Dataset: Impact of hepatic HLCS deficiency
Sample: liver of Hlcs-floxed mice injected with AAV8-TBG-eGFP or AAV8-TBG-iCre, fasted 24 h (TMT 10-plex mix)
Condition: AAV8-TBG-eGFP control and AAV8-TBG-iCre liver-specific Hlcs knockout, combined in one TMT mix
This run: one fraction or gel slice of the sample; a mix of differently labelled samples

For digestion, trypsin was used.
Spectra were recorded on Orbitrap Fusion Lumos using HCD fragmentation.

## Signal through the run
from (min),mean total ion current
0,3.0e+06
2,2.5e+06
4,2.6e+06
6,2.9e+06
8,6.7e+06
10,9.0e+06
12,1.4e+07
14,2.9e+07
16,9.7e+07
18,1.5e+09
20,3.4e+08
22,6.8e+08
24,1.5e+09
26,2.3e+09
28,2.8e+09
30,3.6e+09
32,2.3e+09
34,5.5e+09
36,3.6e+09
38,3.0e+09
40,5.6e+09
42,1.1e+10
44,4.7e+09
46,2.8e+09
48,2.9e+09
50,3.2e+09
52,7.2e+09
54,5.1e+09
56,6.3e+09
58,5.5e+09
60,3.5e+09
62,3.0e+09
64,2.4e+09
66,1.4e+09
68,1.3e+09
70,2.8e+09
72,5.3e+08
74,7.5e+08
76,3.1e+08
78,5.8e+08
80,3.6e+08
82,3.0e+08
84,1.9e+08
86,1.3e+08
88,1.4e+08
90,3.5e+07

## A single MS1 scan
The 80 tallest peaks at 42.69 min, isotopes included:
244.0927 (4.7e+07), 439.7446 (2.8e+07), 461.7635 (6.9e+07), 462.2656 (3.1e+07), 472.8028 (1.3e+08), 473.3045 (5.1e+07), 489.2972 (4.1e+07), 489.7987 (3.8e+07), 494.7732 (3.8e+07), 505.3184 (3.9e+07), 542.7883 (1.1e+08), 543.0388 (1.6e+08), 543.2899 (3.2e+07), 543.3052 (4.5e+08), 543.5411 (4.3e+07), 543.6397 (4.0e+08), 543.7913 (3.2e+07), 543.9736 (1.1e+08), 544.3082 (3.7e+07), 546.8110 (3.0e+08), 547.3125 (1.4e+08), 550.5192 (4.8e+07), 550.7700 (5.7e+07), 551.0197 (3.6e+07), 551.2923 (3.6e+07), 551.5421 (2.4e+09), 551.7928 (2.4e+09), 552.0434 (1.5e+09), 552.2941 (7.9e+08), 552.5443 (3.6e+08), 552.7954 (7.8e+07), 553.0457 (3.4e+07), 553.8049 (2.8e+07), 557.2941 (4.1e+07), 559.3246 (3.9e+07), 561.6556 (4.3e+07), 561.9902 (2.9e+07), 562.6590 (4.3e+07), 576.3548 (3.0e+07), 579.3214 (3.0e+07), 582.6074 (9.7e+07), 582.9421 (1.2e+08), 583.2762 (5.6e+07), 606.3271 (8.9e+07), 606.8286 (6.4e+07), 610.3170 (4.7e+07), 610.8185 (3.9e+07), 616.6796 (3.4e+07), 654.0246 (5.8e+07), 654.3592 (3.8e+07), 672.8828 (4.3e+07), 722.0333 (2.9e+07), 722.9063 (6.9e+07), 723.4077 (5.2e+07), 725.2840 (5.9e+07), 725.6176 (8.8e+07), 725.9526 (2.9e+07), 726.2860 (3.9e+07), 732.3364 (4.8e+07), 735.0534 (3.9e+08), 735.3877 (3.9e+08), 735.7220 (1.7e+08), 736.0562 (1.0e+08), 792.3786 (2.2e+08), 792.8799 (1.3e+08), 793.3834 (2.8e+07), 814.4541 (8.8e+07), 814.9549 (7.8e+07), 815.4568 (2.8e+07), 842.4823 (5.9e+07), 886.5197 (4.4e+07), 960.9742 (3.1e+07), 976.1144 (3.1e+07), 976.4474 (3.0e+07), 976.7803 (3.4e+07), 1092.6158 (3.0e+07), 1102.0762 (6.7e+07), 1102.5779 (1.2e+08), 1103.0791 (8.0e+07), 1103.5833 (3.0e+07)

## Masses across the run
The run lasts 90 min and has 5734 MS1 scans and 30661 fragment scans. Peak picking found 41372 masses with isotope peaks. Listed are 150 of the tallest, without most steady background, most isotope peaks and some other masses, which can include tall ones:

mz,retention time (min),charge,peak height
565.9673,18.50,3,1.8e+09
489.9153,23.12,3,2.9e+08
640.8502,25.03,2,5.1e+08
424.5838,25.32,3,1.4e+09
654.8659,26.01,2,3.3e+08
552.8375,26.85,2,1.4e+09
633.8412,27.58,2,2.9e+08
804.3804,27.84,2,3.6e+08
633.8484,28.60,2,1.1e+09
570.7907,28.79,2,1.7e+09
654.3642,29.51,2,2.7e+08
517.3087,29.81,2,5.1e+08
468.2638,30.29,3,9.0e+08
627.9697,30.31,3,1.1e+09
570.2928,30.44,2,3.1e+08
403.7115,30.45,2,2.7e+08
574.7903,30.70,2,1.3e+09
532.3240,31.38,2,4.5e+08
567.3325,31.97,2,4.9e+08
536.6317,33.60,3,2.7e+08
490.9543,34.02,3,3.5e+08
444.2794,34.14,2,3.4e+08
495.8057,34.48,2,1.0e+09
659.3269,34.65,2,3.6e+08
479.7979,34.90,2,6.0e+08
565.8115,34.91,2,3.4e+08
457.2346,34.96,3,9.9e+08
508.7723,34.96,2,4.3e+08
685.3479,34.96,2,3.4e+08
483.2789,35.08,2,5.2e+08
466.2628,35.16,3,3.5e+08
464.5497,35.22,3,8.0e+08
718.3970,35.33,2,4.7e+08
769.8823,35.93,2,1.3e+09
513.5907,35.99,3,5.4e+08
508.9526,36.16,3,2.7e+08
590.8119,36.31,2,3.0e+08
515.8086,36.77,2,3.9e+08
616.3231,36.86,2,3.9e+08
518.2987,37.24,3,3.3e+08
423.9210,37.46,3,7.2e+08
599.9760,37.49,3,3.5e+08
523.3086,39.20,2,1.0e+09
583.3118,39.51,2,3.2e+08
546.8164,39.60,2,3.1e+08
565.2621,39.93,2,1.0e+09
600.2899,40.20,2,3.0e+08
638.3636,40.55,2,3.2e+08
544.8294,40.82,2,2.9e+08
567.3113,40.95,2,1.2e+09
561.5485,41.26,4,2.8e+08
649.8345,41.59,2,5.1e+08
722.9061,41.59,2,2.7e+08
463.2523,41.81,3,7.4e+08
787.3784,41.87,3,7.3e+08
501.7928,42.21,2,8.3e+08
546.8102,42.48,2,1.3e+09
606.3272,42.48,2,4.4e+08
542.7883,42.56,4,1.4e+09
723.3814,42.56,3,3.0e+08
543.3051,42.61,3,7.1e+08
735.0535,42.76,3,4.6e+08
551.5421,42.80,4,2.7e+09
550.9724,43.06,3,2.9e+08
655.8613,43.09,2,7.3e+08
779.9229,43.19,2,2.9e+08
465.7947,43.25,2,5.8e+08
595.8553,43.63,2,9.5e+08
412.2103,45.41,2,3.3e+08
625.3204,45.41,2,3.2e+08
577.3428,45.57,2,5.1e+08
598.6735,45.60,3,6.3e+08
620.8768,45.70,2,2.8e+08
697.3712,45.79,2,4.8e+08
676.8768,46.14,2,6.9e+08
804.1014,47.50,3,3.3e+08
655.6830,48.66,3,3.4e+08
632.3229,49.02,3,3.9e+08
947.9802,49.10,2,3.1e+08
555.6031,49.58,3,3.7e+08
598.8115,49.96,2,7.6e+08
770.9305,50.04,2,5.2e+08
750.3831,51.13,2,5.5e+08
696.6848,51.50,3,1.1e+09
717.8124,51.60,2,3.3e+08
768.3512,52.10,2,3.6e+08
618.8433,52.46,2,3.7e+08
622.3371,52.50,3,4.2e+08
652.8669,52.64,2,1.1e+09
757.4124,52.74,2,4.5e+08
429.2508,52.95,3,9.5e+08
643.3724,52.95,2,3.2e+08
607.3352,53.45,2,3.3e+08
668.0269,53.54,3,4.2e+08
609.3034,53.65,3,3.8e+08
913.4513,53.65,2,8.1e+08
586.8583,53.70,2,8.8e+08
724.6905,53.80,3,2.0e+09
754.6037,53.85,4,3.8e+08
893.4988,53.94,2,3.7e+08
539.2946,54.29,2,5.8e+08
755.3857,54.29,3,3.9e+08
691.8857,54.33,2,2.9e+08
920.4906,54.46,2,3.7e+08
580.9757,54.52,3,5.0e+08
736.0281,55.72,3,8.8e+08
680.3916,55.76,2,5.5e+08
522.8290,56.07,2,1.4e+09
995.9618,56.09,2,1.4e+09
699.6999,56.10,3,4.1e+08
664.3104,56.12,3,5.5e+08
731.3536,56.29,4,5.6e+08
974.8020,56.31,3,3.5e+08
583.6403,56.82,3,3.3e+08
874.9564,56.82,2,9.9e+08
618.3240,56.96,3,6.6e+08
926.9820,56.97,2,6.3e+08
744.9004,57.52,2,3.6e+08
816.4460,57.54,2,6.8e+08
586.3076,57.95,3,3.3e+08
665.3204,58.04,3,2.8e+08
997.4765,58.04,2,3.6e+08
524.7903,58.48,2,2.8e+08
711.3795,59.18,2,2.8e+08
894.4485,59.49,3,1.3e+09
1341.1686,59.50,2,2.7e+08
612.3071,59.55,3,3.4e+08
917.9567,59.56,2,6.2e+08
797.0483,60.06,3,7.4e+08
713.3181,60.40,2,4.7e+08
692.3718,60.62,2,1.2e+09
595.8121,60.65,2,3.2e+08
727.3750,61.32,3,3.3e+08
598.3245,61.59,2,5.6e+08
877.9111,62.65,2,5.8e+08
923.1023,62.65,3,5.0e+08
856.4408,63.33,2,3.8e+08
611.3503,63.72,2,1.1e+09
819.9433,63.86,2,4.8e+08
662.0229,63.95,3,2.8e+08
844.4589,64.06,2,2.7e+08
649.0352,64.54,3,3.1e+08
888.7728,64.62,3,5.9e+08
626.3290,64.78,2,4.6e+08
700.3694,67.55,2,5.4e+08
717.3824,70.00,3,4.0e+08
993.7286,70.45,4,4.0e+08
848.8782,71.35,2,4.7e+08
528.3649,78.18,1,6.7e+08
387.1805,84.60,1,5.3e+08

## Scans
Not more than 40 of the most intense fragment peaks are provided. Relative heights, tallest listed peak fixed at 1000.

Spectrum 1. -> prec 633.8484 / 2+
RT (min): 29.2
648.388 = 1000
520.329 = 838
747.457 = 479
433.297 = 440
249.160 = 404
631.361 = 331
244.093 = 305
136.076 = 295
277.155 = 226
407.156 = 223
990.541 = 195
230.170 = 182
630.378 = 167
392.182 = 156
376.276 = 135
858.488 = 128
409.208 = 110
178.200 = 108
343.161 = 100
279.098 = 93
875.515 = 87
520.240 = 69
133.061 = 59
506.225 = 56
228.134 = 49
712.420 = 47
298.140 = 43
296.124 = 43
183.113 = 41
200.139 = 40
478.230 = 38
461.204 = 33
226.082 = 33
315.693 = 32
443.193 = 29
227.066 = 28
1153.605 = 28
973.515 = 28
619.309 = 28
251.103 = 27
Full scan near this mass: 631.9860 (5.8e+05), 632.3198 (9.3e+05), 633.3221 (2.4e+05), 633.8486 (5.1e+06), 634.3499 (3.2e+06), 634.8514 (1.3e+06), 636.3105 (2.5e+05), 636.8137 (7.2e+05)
Labelled peaks: 376.276: y1 +K(tmt), 433.297: y2 +G, 520.329: y3 +S, 648.388: y4 +Q, 747.457: y5 +V, 875.515: y6 +Q, 990.541: y7 +D, 1153.605: y8 +Y, 277.155: b2 +IY, 392.182: b3 +D, 520.240: b4 +Q, 619.309: b5 +V, 630.378: y4-18, 631.361: y4-17, 315.693: y4-18^2, 858.488: y6-17, 973.515: y7-17, 249.160: a2, 200.139: internal QV-28, 228.134: internal QV, 244.093: internal DQ, 251.103: internal YD-28, 279.098: internal YD, 343.161: internal DQV, 407.156: internal YDQ, 506.225: internal YDQV, 136.076: Y immonium, 230.170: cleaved tag
Likeliest peptide: IYDQVQSGK(tmt)
Estimated confidence: 99%

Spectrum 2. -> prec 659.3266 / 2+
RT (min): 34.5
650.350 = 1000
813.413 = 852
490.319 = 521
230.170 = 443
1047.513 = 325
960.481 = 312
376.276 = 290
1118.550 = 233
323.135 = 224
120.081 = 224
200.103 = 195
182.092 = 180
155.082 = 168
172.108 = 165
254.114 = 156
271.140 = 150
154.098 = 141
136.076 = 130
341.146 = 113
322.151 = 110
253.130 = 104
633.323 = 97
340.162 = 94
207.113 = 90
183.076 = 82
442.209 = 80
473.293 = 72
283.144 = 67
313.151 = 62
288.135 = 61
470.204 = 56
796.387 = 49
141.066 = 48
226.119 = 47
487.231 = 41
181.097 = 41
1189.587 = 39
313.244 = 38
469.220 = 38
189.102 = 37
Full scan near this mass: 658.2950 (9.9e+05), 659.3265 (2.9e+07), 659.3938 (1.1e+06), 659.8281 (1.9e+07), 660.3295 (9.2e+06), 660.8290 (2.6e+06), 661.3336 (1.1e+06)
Labelled peaks: 376.276: y1 +K(tmt), 490.319: y2 +N, 650.350: y3 +C(cam), 813.413: y4 +Y, 960.481: y5 +F, 1047.513: y6 +S, 1118.550: y7 +A, 1189.587: y8 +A, 200.103: b2 +QA, 271.140: b3 +A, 473.293: y2-17, 633.323: y3-17, 796.387: y4-17, 182.092: b2-18, 183.076: b2-17, 253.130: b3-18, 254.114: b3-17, 340.162: b4-18, 341.146: b4-17, 487.231: b5-18, 172.108: a2, 120.081: F immonium, 136.076: Y immonium, 230.170: cleaved tag
Likeliest peptide: QAASFYC(cam)NK(tmt)
Estimated confidence: 99%

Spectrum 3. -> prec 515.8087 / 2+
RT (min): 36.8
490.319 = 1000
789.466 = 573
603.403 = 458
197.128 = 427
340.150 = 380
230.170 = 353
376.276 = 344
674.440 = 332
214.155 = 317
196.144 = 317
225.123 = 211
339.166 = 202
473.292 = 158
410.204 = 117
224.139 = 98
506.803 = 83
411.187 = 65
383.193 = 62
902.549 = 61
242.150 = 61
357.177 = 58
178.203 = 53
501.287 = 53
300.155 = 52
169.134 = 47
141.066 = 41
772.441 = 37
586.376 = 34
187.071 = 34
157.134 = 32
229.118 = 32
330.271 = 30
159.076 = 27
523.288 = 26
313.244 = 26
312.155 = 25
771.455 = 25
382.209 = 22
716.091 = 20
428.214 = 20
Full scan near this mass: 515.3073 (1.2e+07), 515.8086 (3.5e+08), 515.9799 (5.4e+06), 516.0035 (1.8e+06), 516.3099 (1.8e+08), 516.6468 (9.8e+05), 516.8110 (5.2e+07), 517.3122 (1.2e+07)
Labelled peaks: 376.276: y1 +K(tmt), 490.319: y2 +N, 603.403: y3 +L, 674.440: y4 +A, 789.466: y5 +D, 902.549: y6 +L, 242.150: b2 +QL, 357.177: b3 +D, 428.214: b4 +A, 473.292: y2-17, 586.376: y3-17, 771.455: y5-18, 772.441: y5-17, 224.139: b2-18, 225.123: b2-17, 339.166: b3-18, 340.150: b3-17, 410.204: b4-18, 411.187: b4-17, 523.288: b5-18, 214.155: a2, 506.803: prec-18^2, 159.076: internal DA-28, 187.071: internal DA, 229.118: internal LD, 300.155: internal LDA, 230.170: cleaved tag
Likeliest peptide: QLDALNK(tmt)
Estimated confidence: 98%

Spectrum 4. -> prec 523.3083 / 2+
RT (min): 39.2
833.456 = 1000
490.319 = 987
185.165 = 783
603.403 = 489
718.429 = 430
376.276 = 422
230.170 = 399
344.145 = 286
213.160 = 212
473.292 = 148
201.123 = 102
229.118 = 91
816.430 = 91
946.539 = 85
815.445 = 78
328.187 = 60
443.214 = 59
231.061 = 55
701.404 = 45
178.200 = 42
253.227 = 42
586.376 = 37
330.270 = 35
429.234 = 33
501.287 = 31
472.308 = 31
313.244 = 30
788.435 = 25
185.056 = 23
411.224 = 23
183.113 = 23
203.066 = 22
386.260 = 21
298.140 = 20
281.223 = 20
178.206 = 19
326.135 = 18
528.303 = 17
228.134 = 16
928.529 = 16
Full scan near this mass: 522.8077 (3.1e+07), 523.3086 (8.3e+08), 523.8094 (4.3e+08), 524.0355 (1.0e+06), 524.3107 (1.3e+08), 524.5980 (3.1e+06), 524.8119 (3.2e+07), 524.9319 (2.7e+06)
Labelled peaks: 376.276: y1 +K(tmt), 490.319: y2 +N, 603.403: y3 +L, 718.429: y4 +D, 833.456: y5 +D, 946.539: y6 +L, 213.160: b2 +VL, 328.187: b3 +D, 443.214: b4 +D, 472.308: y2-18, 473.292: y2-17, 586.376: y3-17, 701.404: y4-17, 815.445: y5-18, 816.430: y5-17, 928.529: y6-18, 185.165: a2, 201.123: internal LD-28, 203.066: internal DD-28, 228.134: internal LN, 229.118: internal LD, 231.061: internal DD, 344.145: internal LDD, 230.170: cleaved tag
Likeliest peptide: VLDDLNK(tmt)
Estimated confidence: 99%

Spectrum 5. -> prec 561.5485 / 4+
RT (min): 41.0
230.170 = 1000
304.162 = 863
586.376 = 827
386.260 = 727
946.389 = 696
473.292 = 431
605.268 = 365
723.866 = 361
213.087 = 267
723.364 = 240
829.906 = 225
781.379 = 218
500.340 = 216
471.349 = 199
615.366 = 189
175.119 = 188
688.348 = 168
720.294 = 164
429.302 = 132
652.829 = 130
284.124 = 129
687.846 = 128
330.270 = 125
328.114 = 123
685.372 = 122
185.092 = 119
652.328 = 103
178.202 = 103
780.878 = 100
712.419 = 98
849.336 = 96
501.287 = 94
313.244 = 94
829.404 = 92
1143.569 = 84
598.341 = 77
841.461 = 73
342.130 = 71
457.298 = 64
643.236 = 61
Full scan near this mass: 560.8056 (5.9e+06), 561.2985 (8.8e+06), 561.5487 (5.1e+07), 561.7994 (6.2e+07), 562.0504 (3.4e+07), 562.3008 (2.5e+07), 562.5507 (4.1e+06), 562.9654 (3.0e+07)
Labelled peaks: 175.119: y1 +R, 304.162: y2 +E, 605.268: y4 +WD, 720.294: y5 +D, 849.336: y6 +E, 946.389: y7 +P, 652.328: y8^2 +K(tmt), 687.846: y9^2 +A, 723.364: y10^2 +A, 780.878: y11^2 +D, 829.404: y12^2 +P, 471.349: b2 +IK(tmt), 586.376: b3 +D, 185.092: internal DP-28, 213.087: internal DP, 284.124: internal PDA, 328.114: internal DPD, 342.130: internal PED, 429.302: internal AK(tmt), 473.292: internal K(tmt)D, 500.340: internal AAK(tmt), 615.366: internal DAAK(tmt), 643.236: internal PEDWD, 685.372: internal K(tmt)DPD, 712.419: internal PDAAK(tmt), 230.170: cleaved tag, 652.829: y8^2 13C, 688.348: y9^2 13C, 723.866: y10^2 13C
Likeliest peptide: IK(tmt)DPDAAK(tmt)PEDWDER
Estimated confidence: 99%

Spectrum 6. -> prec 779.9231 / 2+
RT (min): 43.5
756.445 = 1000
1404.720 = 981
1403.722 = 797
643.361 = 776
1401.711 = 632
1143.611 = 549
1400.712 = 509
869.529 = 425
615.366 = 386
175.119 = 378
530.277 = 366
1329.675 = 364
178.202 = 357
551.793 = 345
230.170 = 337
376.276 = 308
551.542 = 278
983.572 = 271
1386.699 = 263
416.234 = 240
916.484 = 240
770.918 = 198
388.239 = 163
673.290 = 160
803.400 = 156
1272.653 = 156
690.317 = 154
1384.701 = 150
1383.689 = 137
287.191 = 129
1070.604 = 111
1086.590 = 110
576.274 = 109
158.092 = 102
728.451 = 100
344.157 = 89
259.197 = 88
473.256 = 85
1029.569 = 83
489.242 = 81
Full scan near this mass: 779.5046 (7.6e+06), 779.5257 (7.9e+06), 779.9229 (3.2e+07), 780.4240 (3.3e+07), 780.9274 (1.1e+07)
Labelled peaks: 175.119: y1 +R, 489.242: y4 +QGE, 576.274: y5 +S, 690.317: y6 +N, 803.400: y7 +I, 916.484: y8 +L, 1029.569: y9 +I, 1086.590: y10 +G, 1143.611: y11 +G, 1272.653: y12 +E, 287.191: b1 +(tmt)-G, 416.234: b2 +E, 473.256: b3 +G, 530.277: b4 +G, 643.361: b5 +I, 756.445: b6 +L, 869.529: b7 +I, 983.572: b8 +N, 1070.604: b9 +S, 158.092: y1-17, 344.157: y3-17, 673.290: y6-17, 259.197: a1, 388.239: a2, 615.366: a5, 728.451: a6, 770.918: prec-18^2, 230.170: cleaved tag
Likeliest peptide: (tmt)-GEGGILINSQGER
Estimated confidence: 99%

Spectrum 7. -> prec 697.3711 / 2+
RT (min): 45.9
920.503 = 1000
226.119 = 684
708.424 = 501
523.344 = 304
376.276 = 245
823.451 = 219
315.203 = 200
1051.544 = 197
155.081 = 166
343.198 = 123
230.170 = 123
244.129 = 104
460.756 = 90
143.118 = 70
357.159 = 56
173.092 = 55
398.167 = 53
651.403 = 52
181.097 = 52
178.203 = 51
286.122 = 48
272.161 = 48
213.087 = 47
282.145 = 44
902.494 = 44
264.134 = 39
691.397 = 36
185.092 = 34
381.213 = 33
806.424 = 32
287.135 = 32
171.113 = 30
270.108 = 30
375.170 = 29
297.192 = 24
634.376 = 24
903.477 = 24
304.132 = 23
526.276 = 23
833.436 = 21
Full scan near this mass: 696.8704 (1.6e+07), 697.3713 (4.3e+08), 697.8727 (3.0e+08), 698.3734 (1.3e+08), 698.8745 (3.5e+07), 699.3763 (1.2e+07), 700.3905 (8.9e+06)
Labelled peaks: 376.276: y1 +K(tmt), 523.344: y2 +F, 651.403: y3 +Q, 708.424: y4 +G, 823.451: y5 +D, 920.503: y6 +P, 460.756: y6^2, 1051.544: y7 +M, 526.276: y7^2, 173.092: b2 +AT, 244.129: b3 +A, 343.198: b4 +V, 634.376: y3-17, 691.397: y4-17, 806.424: y5-17, 902.494: y6-18, 903.477: y6-17, 155.081: b2-18, 226.119: b3-18, 315.203: a4, 143.118: internal AV-28, 171.113: internal AV, 185.092: internal PD-28, 213.087: internal PD, 270.108: internal PDG, 272.161: internal TAV, 398.167: internal PDGQ, 230.170: cleaved tag
Likeliest peptide: ATAVMPDGQFK(tmt)
Estimated confidence: 99%

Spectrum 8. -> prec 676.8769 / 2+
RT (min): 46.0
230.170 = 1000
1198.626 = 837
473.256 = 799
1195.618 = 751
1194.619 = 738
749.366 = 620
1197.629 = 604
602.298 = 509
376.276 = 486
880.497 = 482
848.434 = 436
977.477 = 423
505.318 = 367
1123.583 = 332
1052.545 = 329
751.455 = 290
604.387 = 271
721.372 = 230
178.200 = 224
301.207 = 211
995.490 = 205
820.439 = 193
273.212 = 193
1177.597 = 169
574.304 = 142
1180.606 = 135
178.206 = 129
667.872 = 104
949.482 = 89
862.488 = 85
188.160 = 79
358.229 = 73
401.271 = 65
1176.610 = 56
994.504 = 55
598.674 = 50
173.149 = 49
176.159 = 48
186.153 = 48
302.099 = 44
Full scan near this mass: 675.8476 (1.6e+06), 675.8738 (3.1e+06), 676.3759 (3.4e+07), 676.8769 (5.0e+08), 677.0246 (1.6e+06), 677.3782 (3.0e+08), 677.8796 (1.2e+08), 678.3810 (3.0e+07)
Labelled peaks: 376.276: y1 +K(tmt), 505.318: y2 +E, 604.387: y3 +V, 751.455: y4 +F, 880.497: y5 +E, 1052.545: y7 +GD, 301.207: b1 +(tmt)-A, 358.229: b2 +G, 473.256: b3 +D, 602.298: b4 +E, 749.366: b5 +F, 848.434: b6 +V, 977.477: b7 +E, 862.488: y5-18, 273.212: a1, 574.304: a4, 721.372: a5, 820.439: a6, 949.482: a7, 667.872: prec-18^2, 302.099: internal GDE, 230.170: cleaved tag
Likeliest peptide: (tmt)-AGDEFVEK(tmt)
Estimated confidence: 99%

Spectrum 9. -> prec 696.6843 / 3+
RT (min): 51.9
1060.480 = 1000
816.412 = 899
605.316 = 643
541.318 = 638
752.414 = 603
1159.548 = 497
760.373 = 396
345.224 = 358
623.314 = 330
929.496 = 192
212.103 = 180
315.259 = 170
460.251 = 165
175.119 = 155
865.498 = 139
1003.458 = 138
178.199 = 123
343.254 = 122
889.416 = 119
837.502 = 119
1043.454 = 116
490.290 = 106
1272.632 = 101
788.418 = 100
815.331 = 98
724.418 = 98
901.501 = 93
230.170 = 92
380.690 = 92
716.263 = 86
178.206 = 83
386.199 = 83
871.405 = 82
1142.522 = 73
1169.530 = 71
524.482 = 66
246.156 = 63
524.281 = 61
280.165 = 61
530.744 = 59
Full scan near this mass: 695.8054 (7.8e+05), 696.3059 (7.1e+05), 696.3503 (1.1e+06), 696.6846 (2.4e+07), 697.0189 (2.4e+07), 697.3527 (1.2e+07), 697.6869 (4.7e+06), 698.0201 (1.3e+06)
Labelled peaks: 175.119: y1 +R, 246.156: y2 +A, 345.224: y3 +V, 460.251: y4 +D, 623.314: y5 +Y, 760.373: y6 +H, 380.690: y6^2, 889.416: y7 +E, 1003.458: y8 +N, 1060.480: y9 +G, 530.744: y9^2, 1159.548: y10 +V, 1272.632: y11 +I, 343.254: b1 +(tmt)-I, 490.290: b2 +M(ox), 605.316: b3 +D, 816.412: b5 +PN, 929.496: b6 +I, 871.405: y7-18, 1043.454: y9-17, 1142.522: y10-17, 541.318: b3-64, 752.414: b5-64, 865.498: b6-64, 315.259: a1, 788.418: a5, 901.501: a6, 212.103: internal PN, 230.170: cleaved tag
Likeliest peptide: (tmt)-IM(ox)DPNIVGNEHYDVAR
Estimated confidence: 99%

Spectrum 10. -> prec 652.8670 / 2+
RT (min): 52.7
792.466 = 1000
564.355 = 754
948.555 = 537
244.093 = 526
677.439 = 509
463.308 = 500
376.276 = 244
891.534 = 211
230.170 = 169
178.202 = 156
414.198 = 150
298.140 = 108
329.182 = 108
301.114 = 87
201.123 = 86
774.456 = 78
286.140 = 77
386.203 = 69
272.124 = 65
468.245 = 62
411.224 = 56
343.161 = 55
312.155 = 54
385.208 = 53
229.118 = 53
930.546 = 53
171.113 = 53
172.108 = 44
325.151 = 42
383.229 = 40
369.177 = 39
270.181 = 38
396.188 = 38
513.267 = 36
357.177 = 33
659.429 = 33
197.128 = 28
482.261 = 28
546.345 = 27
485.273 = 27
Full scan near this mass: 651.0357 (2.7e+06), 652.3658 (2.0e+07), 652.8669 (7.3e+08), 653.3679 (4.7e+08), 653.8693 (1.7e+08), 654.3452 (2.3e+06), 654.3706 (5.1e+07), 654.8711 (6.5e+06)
Labelled peaks: 376.276: y1 +K(tmt), 463.308: y2 +S, 564.355: y3 +T, 677.439: y4 +L, 792.466: y5 +D, 891.534: y6 +V, 948.555: y7 +G, 244.093: b3 +AGD, 357.177: b4 +L, 414.198: b5 +G, 513.267: b6 +V, 546.345: y3-18, 659.429: y4-18, 774.456: y5-18, 930.546: y7-18, 396.188: b5-18, 329.182: a4, 386.203: a5, 485.273: a6, 171.113: internal LG, 201.123: internal DL-28, 229.118: internal DL, 270.181: internal LGV, 272.124: internal GVD, 286.140: internal GDL, 343.161: internal GDLG, 385.208: internal DLGV, 230.170: cleaved tag
Likeliest peptide: AGDLGVDLTSK(tmt)
Estimated confidence: 99%

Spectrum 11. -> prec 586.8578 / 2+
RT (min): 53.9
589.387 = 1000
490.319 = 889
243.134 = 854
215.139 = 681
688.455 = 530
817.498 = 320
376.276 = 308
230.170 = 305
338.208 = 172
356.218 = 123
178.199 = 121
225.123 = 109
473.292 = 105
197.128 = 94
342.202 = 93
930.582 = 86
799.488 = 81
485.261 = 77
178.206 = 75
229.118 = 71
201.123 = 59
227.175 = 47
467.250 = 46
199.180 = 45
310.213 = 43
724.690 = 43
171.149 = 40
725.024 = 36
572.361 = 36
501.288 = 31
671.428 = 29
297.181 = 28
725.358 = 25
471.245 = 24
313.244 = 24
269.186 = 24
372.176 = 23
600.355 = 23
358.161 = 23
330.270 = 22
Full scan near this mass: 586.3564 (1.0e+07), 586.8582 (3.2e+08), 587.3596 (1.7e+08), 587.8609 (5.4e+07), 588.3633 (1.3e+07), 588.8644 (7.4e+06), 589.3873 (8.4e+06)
Labelled peaks: 376.276: y1 +K(tmt), 490.319: y2 +N, 589.387: y3 +V, 688.455: y4 +V, 817.498: y5 +E, 930.582: y6 +L, 243.134: b2 +EL, 356.218: b3 +L, 485.261: b4 +E, 473.292: y2-17, 572.361: y3-17, 671.428: y4-17, 799.488: y5-18, 225.123: b2-18, 338.208: b3-18, 467.250: b4-18, 215.139: a2, 199.180: internal LL-28, 201.123: internal EV-28, 227.175: internal LL, 229.118: internal EV, 342.202: internal LEV, 230.170: cleaved tag
Likeliest peptide: ELLEVVNK(tmt)
Estimated confidence: 99%

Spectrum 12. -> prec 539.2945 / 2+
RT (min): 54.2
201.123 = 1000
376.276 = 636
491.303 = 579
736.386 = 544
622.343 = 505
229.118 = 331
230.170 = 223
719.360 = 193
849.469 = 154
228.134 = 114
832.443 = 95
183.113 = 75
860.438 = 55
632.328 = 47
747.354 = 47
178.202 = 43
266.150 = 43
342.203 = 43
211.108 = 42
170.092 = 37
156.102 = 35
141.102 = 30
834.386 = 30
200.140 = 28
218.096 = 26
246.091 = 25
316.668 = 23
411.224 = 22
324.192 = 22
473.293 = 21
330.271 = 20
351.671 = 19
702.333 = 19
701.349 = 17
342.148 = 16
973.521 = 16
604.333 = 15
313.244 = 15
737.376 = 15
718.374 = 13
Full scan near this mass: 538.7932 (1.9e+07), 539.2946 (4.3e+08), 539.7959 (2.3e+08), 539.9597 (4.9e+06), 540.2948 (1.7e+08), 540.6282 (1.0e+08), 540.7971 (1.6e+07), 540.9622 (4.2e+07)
Labelled peaks: 376.276: y1 +K(tmt), 491.303: y2 +D, 622.343: y3 +M, 736.386: y4 +N, 849.469: y5 +L, 229.118: b2 +DI, 342.203: b3 +L, 473.293: y2-18, 604.333: y3-18, 718.374: y4-18, 719.360: y4-17, 832.443: y5-17, 211.108: b2-18, 324.192: b3-18, 201.123: a2, 200.140: internal LN-28, 218.096: internal NM-28, 228.134: internal LN, 246.091: internal NM, 230.170: cleaved tag
Likeliest peptide: DILNMDK(tmt)
Estimated confidence: 99%

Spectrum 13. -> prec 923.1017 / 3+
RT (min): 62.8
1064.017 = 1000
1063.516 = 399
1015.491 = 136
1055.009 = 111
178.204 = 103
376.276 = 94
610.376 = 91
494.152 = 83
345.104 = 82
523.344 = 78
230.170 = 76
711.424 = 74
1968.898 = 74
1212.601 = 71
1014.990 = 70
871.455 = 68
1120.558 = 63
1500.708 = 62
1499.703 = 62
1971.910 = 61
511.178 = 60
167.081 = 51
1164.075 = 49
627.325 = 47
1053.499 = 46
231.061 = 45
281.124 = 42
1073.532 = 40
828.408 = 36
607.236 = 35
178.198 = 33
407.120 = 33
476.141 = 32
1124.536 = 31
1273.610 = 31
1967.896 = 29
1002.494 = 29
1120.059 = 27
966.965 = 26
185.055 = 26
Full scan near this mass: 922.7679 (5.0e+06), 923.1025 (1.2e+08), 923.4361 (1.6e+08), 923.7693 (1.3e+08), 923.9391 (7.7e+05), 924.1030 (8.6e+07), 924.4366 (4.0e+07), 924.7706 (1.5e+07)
Labelled peaks: 376.276: y1 +K(tmt), 523.344: y2 +F, 610.376: y3 +S, 711.424: y4 +T, 871.455: y5 +C(cam), 1002.494: y6 +M, 1073.532: y7 +A, 1273.610: y9 +AE, 1499.703: y11 +PE, 828.408: y12^2 +R, 1014.990: y15^2 +PFE, 1063.516: y16^2 +P, 1120.059: y17^2 +L, 231.061: b2 +DD, 345.104: b3 +N, 1055.009: y16-17^2, 511.178: b5-18, 627.325: internal PPFER, 230.170: cleaved tag, 1015.491: y15^2 13C, 1064.017: y16^2 13C, 1120.558: y17^2 13C, 1500.708: y11 13C
Likeliest peptide: DDNPSLPPFERPEAEAMC(cam)TSFK(tmt)
Estimated confidence: 99%

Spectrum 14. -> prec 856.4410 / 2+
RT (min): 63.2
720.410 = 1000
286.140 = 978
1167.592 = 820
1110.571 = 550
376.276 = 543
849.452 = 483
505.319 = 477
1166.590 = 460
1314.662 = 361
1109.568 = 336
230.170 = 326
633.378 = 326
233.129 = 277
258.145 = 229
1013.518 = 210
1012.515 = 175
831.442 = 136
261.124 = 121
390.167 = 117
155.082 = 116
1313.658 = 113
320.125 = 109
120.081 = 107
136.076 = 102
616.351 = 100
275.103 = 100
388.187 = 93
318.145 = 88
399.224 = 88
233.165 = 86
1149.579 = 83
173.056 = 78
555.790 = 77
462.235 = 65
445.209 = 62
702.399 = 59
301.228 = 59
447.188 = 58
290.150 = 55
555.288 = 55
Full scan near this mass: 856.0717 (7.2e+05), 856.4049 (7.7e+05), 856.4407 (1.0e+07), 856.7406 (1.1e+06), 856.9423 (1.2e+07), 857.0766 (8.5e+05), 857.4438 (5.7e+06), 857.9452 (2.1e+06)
Labelled peaks: 376.276: y1 +K(tmt), 505.319: y2 +E, 633.378: y3 +Q, 720.410: y4 +S, 849.452: y5 +E, 1012.515: y6 +Y, 1109.568: y7 +P, 555.288: y7^2, 1166.590: y8 +G, 1313.658: y9 +F, 173.056: b2 +DG, 286.140: b3 +L, 399.224: b4 +L, 616.351: y3-17, 702.399: y4-18, 831.442: y5-18, 258.145: a3, 155.082: internal GP, 233.129: internal PY-28, 261.124: internal PY, 318.145: internal GPY, 390.167: internal PYE, 447.188: internal GPYE, 120.081: F immonium, 136.076: Y immonium, 230.170: cleaved tag, 1013.518: y6 13C
Likeliest peptide: DGLLFGPYESQEK(tmt)
Estimated confidence: 99%

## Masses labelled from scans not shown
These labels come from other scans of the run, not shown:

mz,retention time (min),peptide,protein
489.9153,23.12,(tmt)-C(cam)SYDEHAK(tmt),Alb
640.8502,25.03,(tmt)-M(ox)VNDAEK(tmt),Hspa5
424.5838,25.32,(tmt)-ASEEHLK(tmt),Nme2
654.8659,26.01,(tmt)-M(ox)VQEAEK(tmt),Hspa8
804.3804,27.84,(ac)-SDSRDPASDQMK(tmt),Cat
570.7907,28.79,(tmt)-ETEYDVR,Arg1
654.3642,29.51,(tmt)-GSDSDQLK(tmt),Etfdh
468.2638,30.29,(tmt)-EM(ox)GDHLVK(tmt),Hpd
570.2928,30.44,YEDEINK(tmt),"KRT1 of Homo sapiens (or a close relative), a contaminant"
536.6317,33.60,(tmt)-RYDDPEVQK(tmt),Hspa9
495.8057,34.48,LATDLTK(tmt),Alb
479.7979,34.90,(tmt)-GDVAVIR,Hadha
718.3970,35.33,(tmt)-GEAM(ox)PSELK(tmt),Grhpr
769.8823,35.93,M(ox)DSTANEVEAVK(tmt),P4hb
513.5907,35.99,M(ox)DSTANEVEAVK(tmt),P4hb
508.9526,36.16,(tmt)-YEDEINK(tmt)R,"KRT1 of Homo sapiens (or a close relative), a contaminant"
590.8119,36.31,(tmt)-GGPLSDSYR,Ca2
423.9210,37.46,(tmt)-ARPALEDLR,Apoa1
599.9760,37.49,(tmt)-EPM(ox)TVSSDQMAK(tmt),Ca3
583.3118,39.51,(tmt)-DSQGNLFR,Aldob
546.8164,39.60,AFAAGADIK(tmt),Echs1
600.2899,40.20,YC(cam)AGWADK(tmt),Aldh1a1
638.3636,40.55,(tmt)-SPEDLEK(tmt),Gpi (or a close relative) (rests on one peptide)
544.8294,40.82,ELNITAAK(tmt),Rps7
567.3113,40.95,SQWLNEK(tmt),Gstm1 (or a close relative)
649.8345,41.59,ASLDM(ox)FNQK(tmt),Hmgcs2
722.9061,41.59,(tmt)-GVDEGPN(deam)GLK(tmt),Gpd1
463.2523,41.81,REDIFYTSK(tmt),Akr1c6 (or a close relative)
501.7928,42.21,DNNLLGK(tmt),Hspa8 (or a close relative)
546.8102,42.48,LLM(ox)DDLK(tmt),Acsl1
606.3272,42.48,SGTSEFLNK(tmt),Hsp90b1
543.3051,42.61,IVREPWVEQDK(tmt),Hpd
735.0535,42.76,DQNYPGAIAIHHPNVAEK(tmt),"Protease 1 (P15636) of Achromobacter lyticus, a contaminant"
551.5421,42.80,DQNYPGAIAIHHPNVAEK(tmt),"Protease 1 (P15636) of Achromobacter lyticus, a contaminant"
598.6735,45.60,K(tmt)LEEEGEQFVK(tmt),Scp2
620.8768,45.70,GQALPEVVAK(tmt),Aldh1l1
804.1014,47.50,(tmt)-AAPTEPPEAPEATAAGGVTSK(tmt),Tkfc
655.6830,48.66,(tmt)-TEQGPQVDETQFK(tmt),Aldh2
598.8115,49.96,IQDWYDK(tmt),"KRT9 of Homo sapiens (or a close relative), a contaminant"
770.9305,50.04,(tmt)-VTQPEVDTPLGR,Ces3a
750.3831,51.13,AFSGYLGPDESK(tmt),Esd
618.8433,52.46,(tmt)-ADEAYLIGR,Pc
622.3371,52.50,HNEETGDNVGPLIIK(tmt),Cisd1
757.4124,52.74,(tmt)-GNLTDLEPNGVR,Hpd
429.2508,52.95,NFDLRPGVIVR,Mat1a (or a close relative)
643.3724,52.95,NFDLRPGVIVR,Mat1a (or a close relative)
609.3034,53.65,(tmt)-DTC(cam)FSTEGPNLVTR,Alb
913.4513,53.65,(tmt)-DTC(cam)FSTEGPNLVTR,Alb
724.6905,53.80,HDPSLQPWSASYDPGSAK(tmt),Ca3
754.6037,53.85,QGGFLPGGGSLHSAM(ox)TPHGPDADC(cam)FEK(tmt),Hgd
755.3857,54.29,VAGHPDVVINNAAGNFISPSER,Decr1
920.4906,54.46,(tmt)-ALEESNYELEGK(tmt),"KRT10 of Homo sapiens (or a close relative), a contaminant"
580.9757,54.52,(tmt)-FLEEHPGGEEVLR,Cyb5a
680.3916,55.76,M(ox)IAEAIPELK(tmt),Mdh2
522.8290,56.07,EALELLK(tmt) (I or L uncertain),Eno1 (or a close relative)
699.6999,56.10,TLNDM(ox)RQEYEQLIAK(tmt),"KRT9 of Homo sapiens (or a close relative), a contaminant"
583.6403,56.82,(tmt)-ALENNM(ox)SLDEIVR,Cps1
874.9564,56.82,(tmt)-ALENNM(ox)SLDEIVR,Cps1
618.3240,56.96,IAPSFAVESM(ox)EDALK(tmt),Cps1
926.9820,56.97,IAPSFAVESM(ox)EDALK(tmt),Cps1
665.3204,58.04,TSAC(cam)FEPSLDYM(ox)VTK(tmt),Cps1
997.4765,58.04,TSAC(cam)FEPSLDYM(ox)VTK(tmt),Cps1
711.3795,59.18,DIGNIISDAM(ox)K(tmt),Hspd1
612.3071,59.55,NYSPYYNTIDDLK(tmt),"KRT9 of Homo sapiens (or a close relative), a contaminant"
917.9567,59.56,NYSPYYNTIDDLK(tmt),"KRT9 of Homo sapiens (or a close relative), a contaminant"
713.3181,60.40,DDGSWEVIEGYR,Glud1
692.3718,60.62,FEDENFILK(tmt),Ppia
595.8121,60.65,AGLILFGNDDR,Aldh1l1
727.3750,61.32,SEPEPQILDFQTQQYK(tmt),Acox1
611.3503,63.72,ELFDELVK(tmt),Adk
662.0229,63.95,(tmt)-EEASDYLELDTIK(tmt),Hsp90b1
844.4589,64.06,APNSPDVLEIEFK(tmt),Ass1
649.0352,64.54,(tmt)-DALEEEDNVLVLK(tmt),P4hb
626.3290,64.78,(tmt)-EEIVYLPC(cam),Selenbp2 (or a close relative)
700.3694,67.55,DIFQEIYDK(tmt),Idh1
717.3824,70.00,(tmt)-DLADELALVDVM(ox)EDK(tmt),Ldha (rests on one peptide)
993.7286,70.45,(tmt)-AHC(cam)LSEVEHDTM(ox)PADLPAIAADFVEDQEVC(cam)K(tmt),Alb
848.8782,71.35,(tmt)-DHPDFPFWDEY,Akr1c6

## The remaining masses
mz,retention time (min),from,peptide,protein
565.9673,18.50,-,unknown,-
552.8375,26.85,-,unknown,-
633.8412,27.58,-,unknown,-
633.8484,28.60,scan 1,IYDQVQSGK(tmt),Acox1
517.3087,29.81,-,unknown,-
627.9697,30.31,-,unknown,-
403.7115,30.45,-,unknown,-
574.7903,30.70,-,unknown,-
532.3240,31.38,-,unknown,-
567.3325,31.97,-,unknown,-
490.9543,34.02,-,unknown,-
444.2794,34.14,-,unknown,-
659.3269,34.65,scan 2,QAASFYC(cam)NK(tmt),Hpd
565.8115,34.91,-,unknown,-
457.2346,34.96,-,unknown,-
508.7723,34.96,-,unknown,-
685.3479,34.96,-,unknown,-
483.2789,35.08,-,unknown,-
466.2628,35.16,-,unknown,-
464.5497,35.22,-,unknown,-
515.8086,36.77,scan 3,QLDALNK(tmt),Akr1a1 (or a close relative)
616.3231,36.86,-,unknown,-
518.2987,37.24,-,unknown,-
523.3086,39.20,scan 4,VLDDLNK(tmt),Akr1c6
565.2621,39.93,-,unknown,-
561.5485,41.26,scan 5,IK(tmt)DPDAAK(tmt)PEDWDER,Calr
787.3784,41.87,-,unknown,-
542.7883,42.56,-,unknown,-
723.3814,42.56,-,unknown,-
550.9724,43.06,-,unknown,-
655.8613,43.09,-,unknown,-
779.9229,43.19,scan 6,(tmt)-GEGGILINSQGER,Sdha
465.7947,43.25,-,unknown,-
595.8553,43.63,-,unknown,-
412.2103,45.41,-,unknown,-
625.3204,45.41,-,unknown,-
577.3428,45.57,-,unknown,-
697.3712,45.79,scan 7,ATAVMPDGQFK(tmt),Prdx1
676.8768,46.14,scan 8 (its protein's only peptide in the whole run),(tmt)-AGDEFVEK(tmt),Hadh (rests on one peptide)
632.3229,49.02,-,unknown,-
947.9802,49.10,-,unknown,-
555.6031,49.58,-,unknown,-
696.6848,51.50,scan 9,(tmt)-IM(ox)DPNIVGNEHYDVAR,Atp5f1b
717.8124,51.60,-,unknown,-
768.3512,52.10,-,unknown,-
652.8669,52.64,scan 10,AGDLGVDLTSK(tmt),Etfb
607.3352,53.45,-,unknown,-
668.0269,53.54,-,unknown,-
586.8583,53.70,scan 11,ELLEVVNK(tmt),Mat1a
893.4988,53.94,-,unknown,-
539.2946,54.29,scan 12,DILNMDK(tmt),Cps1
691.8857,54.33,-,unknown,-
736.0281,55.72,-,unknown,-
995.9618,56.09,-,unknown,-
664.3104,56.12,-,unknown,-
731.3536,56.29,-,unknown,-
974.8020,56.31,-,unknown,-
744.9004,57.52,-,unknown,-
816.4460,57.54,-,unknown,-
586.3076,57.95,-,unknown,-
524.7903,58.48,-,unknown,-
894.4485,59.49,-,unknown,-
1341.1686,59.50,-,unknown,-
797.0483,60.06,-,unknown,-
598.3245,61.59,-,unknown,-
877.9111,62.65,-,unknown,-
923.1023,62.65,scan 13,DDNPSLPPFERPEAEAMC(cam)TSFK(tmt),Alb
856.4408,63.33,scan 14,DGLLFGPYESQEK(tmt),Dmgdh
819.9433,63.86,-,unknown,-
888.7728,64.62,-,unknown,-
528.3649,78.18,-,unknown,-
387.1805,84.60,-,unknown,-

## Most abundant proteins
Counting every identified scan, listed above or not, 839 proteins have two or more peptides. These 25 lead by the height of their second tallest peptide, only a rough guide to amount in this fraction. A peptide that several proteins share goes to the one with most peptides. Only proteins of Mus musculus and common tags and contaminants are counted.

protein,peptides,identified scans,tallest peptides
"Albumin (Alb, P07724)",19,138,1.0e+09 8.1e+08 5.0e+08
"Estradiol 17 beta-dehydrogenase 5 (Akr1c6, P70694)",7,44,1.0e+09 7.4e+08 4.7e+08
"4-hydroxyphenylpyruvate dioxygenase (Hpd, P49429)",6,20,9.0e+08 7.1e+08 4.5e+08
"Carbamoyl-phosphate synthase [ammonia], mitochondrial (Cps1, Q8C196)",24,105,9.9e+08 6.6e+08 5.8e+08
"Keratin, type I cytoskeletal 9 (KRT9, P35527, Homo sapiens), a common contaminant",13,138,7.6e+08 6.2e+08 4.1e+08
"Carbonic anhydrase 3 (Ca3, P16015)",6,34,2.0e+09 3.5e+08 1.3e+06
"Peroxisomal acyl-coenzyme A oxidase 1 (Acox1, Q9R0H0)",6,19,1.1e+09 3.3e+08 9.8e+07
"Heat shock cognate 71 kDa protein (Hspa8, P63017)",5,19,8.3e+08 3.3e+08 1.4e+08
"S-adenosylmethionine synthase isoform type-1 (Mat1a, Q91X83)",6,14,8.8e+08 3.2e+08 4.3e+07
"Protein disulfide-isomerase (P4hb, P09103)",11,40,1.3e+09 3.1e+08 2.5e+08
"Cytosolic 10-formyltetrahydrofolate dehydrogenase (Aldh1l1, Q8R0Y6)",10,30,3.2e+08 2.8e+08 2.6e+08
"Endoplasmin (Hsp90b1, P08113)",4,15,4.4e+08 2.8e+08 2.4e+07
"Keratin, type II cytoskeletal 1 (KRT1, P04264, Homo sapiens), a common contaminant",17,36,3.1e+08 2.7e+08 1.3e+08
"Argininosuccinate synthase (Ass1, P16460)",4,13,2.7e+08 2.6e+08 2.4e+07
"Stress-70 protein, mitochondrial (Hspa9, P38647)",10,52,2.7e+08 2.5e+08 1.6e+08
"60 kDa heat shock protein, mitochondrial (Hspd1, P63038)",6,20,2.8e+08 2.5e+08 7.7e+06
"Long-chain-fatty-acid--CoA ligase 1 (Acsl1, P41216)",5,12,1.3e+09 2.4e+08 2.0e+08
"Catalase (Cat, P24270)",13,69,3.6e+08 2.3e+08 1.8e+08
"Pyruvate carboxylase, mitochondrial (Pc, Q05920)",10,23,3.7e+08 2.3e+08 4.0e+07
"Glutamate dehydrogenase 1, mitochondrial (Glud1, P26443)",8,29,4.7e+08 2.1e+08 1.3e+08
"Glutathione S-transferase P 1 (Gstp1, P19157)",11,24,2.3e+08 2.1e+08 1.4e+08
"Aldehyde dehydrogenase, mitochondrial (Aldh2, P47738)",5,23,3.4e+08 1.8e+08 3.2e+06
"Nucleoside diphosphate kinase B (Nme2, Q01768)",3,13,1.4e+09 1.7e+08 3.3e+06
"Alpha-2-HS-glycoprotein (Ahsg, P29699)",3,8,2.0e+08 1.7e+08 4.7e+05
"Protein disulfide-isomerase A3 (Pdia3, P27773)",8,50,1.6e+08 1.6e+08 1.6e+08